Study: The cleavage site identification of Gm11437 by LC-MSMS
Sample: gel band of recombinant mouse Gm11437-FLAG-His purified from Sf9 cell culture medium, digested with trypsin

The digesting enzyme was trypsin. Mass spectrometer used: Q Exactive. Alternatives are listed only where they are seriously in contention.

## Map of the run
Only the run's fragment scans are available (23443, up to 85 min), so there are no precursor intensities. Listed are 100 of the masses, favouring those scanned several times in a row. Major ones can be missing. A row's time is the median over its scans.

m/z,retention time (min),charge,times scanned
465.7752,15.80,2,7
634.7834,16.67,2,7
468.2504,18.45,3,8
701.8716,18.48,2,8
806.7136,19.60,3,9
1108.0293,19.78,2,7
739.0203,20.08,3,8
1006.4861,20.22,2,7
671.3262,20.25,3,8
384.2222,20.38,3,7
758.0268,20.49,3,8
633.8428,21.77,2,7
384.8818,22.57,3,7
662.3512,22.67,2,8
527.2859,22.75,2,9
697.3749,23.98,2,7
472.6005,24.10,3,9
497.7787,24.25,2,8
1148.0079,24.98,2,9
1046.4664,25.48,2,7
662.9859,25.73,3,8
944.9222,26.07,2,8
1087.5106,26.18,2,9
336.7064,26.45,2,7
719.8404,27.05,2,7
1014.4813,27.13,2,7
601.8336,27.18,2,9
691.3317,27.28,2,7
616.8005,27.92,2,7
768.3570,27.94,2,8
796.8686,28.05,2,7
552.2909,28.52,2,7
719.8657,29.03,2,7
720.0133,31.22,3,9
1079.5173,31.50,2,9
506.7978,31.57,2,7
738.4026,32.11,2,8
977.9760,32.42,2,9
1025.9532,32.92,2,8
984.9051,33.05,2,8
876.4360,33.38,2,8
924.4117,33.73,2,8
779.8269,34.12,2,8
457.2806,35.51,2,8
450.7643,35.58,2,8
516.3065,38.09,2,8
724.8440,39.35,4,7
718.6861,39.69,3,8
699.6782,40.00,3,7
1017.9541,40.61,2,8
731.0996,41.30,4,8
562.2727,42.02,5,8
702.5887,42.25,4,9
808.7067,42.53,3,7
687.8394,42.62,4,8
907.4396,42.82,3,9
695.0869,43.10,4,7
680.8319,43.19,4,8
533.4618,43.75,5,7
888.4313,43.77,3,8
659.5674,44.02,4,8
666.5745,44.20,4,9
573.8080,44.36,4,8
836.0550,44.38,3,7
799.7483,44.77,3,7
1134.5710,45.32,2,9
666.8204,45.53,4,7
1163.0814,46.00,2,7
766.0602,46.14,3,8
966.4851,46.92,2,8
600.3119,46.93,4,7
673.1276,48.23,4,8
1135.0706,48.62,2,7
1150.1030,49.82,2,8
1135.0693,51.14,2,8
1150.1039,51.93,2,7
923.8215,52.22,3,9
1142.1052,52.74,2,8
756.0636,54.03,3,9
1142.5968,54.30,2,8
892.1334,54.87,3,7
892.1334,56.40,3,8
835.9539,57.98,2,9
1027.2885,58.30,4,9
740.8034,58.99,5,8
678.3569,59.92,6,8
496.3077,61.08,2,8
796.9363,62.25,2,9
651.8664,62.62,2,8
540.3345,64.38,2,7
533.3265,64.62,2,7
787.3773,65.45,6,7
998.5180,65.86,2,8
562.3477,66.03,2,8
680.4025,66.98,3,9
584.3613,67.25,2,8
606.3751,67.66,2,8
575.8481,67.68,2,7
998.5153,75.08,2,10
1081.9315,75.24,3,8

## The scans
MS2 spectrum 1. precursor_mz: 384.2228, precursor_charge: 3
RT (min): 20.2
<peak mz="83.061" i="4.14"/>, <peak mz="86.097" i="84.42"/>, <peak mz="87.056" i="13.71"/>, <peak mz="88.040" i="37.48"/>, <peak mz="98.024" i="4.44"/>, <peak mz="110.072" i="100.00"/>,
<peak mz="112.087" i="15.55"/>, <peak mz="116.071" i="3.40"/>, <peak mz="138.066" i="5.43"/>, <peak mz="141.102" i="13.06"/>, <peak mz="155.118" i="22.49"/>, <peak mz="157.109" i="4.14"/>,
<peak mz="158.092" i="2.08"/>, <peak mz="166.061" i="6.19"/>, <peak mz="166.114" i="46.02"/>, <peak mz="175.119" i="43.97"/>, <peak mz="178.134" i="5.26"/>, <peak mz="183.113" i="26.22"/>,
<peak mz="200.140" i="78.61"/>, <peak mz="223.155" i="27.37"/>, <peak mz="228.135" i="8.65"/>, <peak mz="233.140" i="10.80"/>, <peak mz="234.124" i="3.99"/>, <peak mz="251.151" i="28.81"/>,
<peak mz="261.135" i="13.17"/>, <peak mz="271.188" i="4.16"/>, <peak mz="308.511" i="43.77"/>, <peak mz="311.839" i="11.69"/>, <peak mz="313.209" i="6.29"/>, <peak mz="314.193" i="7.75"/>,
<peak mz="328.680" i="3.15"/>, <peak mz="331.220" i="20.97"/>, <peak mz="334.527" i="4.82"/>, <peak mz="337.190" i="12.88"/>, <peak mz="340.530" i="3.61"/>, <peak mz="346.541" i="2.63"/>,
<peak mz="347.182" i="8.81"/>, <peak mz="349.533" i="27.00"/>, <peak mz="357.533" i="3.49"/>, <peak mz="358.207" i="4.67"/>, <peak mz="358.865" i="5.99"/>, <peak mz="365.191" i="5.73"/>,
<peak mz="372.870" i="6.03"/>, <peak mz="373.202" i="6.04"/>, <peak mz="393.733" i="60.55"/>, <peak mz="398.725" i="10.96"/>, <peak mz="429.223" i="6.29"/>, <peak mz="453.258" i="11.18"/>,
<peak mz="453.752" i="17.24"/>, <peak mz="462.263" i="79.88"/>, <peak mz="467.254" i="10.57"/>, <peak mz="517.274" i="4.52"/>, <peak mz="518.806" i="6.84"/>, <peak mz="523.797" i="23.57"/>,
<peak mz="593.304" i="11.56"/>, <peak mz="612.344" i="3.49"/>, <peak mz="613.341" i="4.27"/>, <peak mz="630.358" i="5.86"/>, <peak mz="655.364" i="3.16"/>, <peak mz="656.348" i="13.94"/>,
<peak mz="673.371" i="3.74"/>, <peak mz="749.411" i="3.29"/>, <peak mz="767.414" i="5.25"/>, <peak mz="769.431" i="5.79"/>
First choice: NIHLNLDRR
Estimated probability: 0.99
Protein: RNA-binding protein 8A (Rbm8a, Q9CWZ3)
Annotation: {"86.097": "immonium L/I", "87.056": "a1", "88.040": "immonium D", "110.072": "immonium H", "112.087": "immonium R-NH3", "157.109": "y1-H2O", "158.092": "y1-NH3", "166.114": "y2++", "175.119": "y1", "200.140": "a2", "223.155": "internal IH-CO", "228.135": "b2", "251.151": "internal IH", "308.511": "y7+++", "313.209": "y2-H2O", "314.193": "y2-NH3", "328.680": "y5-NH3++", "331.220": "y2", "337.190": "y5++", "347.182": "b3-H2O", "365.191": "b3", "393.733": "y6++", "429.223": "y3-NH3", "453.258": "y7-H2O++", "453.752": "y7-NH3++", "462.263": "y7++", "518.806": "y8++", "655.364": "y5-H2O", "656.348": "y5-NH3", "673.371": "y5", "769.431": "y6-NH3"}

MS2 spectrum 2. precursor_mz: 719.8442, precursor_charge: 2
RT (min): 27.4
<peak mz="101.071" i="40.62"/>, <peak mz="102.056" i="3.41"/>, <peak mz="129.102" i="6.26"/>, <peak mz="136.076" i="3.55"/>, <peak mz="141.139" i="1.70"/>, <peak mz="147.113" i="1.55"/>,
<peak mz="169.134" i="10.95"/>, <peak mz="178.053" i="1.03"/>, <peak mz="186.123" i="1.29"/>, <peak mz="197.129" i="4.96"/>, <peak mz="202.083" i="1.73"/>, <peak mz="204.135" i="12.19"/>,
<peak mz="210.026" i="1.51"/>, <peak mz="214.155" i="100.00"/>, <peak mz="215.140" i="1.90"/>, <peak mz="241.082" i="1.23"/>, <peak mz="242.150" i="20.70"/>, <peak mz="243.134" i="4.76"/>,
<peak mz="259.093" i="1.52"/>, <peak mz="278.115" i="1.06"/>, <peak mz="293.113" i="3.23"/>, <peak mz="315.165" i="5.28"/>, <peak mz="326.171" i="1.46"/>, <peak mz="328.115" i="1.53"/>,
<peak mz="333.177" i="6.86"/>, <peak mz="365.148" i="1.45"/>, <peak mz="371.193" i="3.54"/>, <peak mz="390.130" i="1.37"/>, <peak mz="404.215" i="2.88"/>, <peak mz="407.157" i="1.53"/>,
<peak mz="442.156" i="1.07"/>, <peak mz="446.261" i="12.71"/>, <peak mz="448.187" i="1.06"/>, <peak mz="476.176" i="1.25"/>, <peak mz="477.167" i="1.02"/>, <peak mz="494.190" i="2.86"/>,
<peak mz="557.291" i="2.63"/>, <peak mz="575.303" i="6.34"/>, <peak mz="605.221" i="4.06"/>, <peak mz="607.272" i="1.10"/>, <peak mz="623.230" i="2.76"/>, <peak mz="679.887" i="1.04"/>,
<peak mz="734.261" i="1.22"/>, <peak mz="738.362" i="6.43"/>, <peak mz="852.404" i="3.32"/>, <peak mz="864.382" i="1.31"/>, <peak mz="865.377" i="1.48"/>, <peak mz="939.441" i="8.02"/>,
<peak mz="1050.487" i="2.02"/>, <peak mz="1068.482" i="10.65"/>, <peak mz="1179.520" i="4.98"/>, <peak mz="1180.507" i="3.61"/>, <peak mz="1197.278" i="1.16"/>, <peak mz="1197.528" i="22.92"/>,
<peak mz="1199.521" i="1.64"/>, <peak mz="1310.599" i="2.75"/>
First choice: (cam)-ALEESNYELEGK
Estimated probability: 0.80
Close rivals: none of these (0.20)
Protein: Keratin, type I cytoskeletal 10 (KRT10, P13645, Homo sapiens) (or a close relative), a common contaminant, if the peptide is right
Annotation: {"101.071": "a1", "102.056": "immonium E", "129.102": "y1-H2O", "136.076": "immonium Y", "147.113": "y1", "186.123": "y2-H2O", "202.083": "internal SN", "204.135": "y2", "214.155": "a2", "215.140": "internal LE-CO", "241.082": "internal EE-H2O", "242.150": "b2", "243.134": "internal LE", "259.093": "internal EE", "278.115": "internal NY", "293.113": "internal YE", "315.165": "y3-H2O", "333.177": "y3", "365.148": "internal SNY", "371.193": "b3", "407.157": "internal NYE", "446.261": "y4", "494.190": "internal ESNY", "557.291": "y5-H2O", "575.303": "y5", "738.362": "y6", "852.404": "y7", "939.441": "y8", "1068.482": "y9", "1179.520": "y10-H2O", "1180.507": "y10-NH3", "1197.528": "y10", "1310.599": "y11"}

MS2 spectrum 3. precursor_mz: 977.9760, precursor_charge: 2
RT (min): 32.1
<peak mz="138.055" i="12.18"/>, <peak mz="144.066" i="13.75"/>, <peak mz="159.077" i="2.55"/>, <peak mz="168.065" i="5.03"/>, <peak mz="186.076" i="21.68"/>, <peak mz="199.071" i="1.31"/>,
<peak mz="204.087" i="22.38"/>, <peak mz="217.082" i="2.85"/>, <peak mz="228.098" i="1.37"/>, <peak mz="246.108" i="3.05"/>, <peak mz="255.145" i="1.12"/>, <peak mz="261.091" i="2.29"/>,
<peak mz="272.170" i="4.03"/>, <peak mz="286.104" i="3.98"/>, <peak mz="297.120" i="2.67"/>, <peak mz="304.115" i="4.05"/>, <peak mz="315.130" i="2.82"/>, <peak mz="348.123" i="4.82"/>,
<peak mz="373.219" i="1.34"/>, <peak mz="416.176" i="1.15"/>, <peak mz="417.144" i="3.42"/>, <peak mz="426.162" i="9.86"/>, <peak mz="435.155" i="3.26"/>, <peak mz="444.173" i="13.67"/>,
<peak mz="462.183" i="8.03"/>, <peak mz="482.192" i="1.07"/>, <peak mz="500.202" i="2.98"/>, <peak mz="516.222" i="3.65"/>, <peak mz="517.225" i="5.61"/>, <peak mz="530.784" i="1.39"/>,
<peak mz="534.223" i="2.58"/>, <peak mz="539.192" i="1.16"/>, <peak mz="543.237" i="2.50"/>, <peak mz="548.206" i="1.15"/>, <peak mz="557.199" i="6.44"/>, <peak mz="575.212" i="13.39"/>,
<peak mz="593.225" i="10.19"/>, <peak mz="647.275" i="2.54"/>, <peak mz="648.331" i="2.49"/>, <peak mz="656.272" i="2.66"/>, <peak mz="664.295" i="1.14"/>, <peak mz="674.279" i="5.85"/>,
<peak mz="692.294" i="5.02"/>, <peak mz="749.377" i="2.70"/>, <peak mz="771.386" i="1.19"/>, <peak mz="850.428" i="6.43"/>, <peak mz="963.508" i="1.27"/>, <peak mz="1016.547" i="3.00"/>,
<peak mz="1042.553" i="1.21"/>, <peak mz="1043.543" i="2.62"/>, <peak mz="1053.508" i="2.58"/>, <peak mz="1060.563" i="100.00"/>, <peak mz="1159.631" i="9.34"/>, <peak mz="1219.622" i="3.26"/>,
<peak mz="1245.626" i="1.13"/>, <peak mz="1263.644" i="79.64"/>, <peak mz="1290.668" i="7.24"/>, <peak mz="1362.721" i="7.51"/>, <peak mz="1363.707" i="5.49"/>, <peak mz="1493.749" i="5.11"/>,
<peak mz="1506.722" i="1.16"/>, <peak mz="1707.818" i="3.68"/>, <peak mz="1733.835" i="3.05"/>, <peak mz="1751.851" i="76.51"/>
First choice: SASSEMVPITTSSTTPR plus O-linked sugar of composition HexNAc1 (+203.079 Da), site not determined
Estimated probability: 0.90
Protein: Uncharacterized protein C17orf78 homolog (Gm11437, Q5QR91)
Annotation: {"138.055": "HexNAc fragment oxonium", "144.066": "HexNAc fragment oxonium", "159.077": "b2", "168.065": "HexNAc-2H2O oxonium", "186.076": "HexNAc-H2O oxonium", "199.071": "internal SE-H2O", "204.087": "HexNAc oxonium", "217.082": "internal SE", "228.098": "b3-H2O", "246.108": "b3", "255.145": "y2-NH3", "261.091": "internal EM", "272.170": "y2", "286.104": "internal SSE-H2O", "304.115": "internal SSE", "315.130": "b4-H2O", "348.123": "internal SEM", "373.219": "y3", "435.155": "internal SSEM", "444.173": "b5-H2O", "462.183": "b5", "530.784": "y10++", "575.212": "b6-H2O", "593.225": "b6", "648.331": "y6", "664.295": "a7", "674.279": "b7-H2O", "692.294": "b7", "749.377": "y7", "850.428": "y8", "963.508": "y9", "1042.553": "y10-H2O", "1043.543": "y10-NH3", "1060.563": "y10", "1159.631": "y11", "1290.668": "y12", "1751.851": "Y0"}

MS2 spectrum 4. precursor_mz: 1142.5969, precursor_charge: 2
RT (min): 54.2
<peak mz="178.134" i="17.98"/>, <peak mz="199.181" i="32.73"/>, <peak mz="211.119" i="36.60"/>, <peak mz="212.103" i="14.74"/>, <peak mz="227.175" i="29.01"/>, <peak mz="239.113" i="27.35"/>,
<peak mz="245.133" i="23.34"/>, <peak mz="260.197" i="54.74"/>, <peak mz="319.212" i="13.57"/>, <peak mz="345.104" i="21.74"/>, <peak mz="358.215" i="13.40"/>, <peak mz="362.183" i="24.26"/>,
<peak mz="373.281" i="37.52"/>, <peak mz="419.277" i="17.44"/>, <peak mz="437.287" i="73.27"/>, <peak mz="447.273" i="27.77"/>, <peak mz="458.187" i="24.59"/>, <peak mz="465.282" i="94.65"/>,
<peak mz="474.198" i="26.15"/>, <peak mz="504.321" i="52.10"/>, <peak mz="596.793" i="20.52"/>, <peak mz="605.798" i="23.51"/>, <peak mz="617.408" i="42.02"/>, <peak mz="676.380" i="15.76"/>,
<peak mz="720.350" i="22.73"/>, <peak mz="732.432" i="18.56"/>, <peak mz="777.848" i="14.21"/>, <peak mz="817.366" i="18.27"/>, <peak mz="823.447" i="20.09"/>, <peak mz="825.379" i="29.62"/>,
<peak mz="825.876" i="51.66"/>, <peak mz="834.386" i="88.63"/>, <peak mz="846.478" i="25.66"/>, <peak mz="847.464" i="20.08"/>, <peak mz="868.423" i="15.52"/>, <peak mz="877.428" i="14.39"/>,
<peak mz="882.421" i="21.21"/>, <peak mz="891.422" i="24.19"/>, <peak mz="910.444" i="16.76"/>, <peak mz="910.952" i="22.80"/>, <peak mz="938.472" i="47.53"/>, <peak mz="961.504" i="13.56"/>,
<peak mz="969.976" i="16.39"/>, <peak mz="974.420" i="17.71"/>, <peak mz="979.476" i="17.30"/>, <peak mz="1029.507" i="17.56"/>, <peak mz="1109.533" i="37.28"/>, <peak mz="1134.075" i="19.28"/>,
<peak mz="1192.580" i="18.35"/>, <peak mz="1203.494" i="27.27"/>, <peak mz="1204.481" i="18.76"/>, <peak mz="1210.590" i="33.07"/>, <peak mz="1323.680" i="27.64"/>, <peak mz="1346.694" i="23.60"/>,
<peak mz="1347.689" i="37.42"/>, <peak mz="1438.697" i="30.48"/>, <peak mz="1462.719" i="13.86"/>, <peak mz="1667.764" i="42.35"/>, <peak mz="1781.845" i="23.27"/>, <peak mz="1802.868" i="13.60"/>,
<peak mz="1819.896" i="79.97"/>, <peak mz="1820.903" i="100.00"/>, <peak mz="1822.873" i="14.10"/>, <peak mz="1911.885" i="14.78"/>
First choice: IITHPNFN(deam)GNTLDNDIMLIK
Estimated probability: 0.98
Protein: Trypsin (P00761, Sus scrofa), a common contaminant
Annotation: {"199.181": "a2", "211.119": "internal TH-CO", "212.103": "internal PN", "227.175": "b2", "239.113": "internal TH", "245.133": "internal IM", "260.197": "y2", "345.104": "internal DND", "358.215": "internal IML", "373.281": "y3", "437.287": "a4", "447.273": "b4-H2O", "458.187": "internal LDND", "465.282": "b4", "474.198": "internal PNFN(deam)", "504.321": "y4", "596.793": "b11-H2O++", "605.798": "b11++", "617.408": "y5", "676.380": "b6", "732.432": "y6", "823.447": "b7", "825.379": "b15-H2O++", "825.876": "b15-NH3++", "834.386": "b15++", "846.478": "y7", "882.421": "b16-NH3++", "910.444": "y16++", "910.952": "y16++ M+1", "938.472": "b8", "961.504": "y8", "969.976": "y17-H2O++", "1029.507": "y18++", "1109.533": "b10", "1134.075": "precursor-NH3++", "1192.580": "b11-H2O", "1210.590": "b11", "1323.680": "b12", "1346.694": "y12", "1347.689": "y12 M+1", "1438.697": "b13", "1667.764": "b15", "1802.868": "y16-NH3", "1819.896": "y16", "1820.903": "y16 M+1", "1911.885": "b17"}

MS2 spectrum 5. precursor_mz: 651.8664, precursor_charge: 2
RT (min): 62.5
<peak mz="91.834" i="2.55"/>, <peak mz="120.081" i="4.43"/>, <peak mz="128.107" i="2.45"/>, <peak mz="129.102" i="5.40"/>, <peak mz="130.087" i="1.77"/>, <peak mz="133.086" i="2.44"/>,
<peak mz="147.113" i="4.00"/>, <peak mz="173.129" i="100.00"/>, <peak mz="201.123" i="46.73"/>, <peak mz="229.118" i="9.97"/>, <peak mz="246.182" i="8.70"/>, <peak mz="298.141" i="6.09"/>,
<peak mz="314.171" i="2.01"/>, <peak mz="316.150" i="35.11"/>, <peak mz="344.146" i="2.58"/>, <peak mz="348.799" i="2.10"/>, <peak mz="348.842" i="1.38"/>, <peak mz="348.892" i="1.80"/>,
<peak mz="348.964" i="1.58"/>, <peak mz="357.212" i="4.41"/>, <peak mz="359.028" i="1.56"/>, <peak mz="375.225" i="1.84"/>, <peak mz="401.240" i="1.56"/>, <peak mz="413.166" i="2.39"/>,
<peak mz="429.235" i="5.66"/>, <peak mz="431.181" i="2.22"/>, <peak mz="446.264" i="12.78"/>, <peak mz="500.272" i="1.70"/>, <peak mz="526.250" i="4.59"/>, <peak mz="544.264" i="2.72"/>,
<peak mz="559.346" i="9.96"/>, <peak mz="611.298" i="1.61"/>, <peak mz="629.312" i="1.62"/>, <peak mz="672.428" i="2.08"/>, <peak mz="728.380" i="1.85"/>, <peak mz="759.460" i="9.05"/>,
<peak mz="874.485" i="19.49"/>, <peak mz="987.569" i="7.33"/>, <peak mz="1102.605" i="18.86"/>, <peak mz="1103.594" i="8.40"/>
First choice: SLDLDSIIAEVK
Estimated probability: 0.99
Protein: Keratin, type II cytoskeletal 1 (KRT1, P04264, Homo sapiens) (or a close relative), a common contaminant
Annotation: {"129.102": "y1-H2O", "130.087": "y1-NH3", "147.113": "y1", "173.129": "a2", "201.123": "b2", "229.118": "internal LD", "246.182": "y2", "298.141": "b3-H2O", "314.171": "internal IAE", "316.150": "b3", "344.146": "internal DLD", "357.212": "y3-H2O", "375.225": "y3", "401.240": "a4", "429.235": "b4", "431.181": "internal DLDS", "446.264": "y4", "526.250": "b5-H2O", "544.264": "b5", "559.346": "y5", "672.428": "y6", "759.460": "y7", "874.485": "y8", "987.569": "y9", "1102.605": "y10"}

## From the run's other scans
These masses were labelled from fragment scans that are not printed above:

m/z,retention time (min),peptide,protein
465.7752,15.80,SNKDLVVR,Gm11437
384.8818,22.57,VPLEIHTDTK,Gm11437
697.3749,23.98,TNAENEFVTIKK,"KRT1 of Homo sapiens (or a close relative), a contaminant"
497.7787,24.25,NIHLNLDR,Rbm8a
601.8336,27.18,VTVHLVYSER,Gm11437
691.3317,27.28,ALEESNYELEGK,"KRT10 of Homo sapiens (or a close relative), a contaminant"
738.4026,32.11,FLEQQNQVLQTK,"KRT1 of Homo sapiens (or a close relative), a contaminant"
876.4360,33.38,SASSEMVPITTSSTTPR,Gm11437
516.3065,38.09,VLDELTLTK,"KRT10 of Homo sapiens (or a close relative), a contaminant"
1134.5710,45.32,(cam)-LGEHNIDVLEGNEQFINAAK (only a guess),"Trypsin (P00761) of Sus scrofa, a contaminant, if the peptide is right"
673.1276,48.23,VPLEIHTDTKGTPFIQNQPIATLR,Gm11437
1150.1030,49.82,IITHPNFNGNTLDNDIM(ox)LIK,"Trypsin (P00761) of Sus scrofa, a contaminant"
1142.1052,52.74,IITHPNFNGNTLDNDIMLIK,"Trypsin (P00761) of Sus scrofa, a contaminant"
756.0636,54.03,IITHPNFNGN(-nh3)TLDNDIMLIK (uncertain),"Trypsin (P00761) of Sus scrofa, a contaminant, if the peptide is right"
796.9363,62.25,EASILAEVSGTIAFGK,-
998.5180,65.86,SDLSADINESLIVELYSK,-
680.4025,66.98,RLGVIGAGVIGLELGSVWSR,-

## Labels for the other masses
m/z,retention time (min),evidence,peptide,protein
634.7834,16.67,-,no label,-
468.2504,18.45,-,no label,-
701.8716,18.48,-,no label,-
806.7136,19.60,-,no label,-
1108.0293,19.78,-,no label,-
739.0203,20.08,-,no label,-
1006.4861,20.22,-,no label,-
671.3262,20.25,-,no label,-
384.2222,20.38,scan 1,NIHLNLDRR,Rbm8a
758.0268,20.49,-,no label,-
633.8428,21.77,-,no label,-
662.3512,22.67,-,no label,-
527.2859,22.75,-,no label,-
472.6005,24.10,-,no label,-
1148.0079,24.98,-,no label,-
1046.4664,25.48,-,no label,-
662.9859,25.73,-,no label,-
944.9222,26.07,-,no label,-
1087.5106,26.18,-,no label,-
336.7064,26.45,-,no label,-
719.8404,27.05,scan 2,(cam)-ALEESNYELEGK (uncertain),"KRT10 of Homo sapiens (or a close relative), a contaminant, if the peptide is right"
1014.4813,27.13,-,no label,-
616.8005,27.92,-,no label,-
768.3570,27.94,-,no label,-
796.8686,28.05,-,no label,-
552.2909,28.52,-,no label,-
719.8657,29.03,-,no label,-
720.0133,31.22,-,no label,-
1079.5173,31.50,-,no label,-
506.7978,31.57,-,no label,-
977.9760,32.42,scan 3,"SASSEMVPITTSSTTPR, carrying O-linked sugar of composition HexNAc1 (+203.079 Da) at an undetermined site",Gm11437
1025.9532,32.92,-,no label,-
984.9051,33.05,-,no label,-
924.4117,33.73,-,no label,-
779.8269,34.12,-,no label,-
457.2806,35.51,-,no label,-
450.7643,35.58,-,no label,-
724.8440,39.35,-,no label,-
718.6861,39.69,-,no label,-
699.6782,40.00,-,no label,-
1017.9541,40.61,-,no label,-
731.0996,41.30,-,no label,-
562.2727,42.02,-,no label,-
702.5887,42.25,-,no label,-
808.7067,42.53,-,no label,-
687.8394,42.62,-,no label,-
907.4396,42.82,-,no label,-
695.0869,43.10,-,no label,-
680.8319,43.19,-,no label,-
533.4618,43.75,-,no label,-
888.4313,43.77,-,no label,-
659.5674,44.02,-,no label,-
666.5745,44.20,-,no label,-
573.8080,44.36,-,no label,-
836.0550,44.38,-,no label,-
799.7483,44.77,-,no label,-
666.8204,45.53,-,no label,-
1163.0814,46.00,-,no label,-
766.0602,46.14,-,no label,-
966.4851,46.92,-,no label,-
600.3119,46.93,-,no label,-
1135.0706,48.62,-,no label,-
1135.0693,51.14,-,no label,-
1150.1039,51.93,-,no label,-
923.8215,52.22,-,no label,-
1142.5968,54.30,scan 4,IITHPNFN(deam)GNTLDNDIMLIK,"Trypsin (P00761) of Sus scrofa, a contaminant"
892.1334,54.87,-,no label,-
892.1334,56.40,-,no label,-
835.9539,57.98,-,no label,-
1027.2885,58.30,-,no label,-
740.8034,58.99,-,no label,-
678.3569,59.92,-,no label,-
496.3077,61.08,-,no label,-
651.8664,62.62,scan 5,SLDLDSIIAEVK,"KRT1 of Homo sapiens (or a close relative), a contaminant"
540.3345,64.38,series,"likely an ethoxylated polymer, in a series 44.026 Da apart in neutral mass",-
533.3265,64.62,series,"likely an ethoxylated polymer, in a series 44.026 Da apart in neutral mass",-
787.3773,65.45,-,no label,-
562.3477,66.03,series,"likely an ethoxylated polymer, in a series 44.026 Da apart in neutral mass",-
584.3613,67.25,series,"likely an ethoxylated polymer, in a series 44.026 Da apart in neutral mass",-
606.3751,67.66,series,"likely an ethoxylated polymer, in a series 44.026 Da apart in neutral mass",-
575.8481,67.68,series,"likely an ethoxylated polymer, in a series 44.026 Da apart in neutral mass",-
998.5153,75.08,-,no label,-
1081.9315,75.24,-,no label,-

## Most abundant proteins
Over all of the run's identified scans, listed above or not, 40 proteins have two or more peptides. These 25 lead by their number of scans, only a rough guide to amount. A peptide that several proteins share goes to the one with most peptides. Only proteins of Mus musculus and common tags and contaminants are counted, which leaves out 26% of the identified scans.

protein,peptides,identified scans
"Trypsin (P00761, Sus scrofa), a common contaminant",16,371
"Uncharacterized protein C17orf78 homolog (Gm11437, Q5QR91)",24,291
"Keratin, type II cytoskeletal 1 (KRT1, P04264, Homo sapiens), a common contaminant",49,171
"Keratin, type I cytoskeletal 10 (KRT10, P13645, Homo sapiens), a common contaminant",38,119
"Keratin, type I cytoskeletal 9 (KRT9, P35527, Homo sapiens), a common contaminant",23,80
"Keratin, type II cytoskeletal 2 epidermal (KRT2, P35908, Homo sapiens), a common contaminant",28,54
"Albumin (ALB, P02769, Bos taurus), a common contaminant",20,35
"Keratin, type II cytoskeletal 5 (KRT5, P13647, Homo sapiens), a common contaminant",17,31
"Alpha-S1-casein (CSN1S1, P02662, Bos taurus), a common contaminant",9,27
"Maltose/maltodextrin-binding periplasmic protein (malE, P0AEX9, Escherichia coli)",14,25
"Keratin, type I cytoskeletal 14 (KRT14, P02533, Homo sapiens), a common contaminant",12,22
"RNA-binding protein 8A (Rbm8a, Q9CWZ3)",2,16
UPF0461 protein C5orf24 homolog (Q80X32),6,12
"Beta-lactoglobulin (LGB, P02754, Bos taurus), a common contaminant",6,11
"Dermcidin (DCD, P81605, Homo sapiens), a common contaminant",3,10
"Keratin, type II cytoskeletal 6A (KRT6A, P02538, Homo sapiens), a common contaminant",7,9
"Albumin (ALB, P02768, Homo sapiens), a common contaminant",6,9
"Alpha-S2-casein (CSN1S2, P02663, Bos taurus), a common contaminant",4,8
"Collagen alpha-1(I) chain (Col1a1, P11087)",5,7
"Small ribosomal subunit protein uS13 (Rps18, P62270)",4,7
"Kappa-casein (CSN3, P02668, Bos taurus), a common contaminant",3,7
"Keratin, type I cytoskeletal 16 (KRT16, P08779, Homo sapiens), a common contaminant",5,6
"Glutathione S-transferase class-mu 26 kDa isozyme (P08515, Schistosoma japonicum)",4,6
"Desmoplakin (Dsp, E9Q557)",4,5
"Beta-casein (CSN2, P02666, Bos taurus), a common contaminant",4,5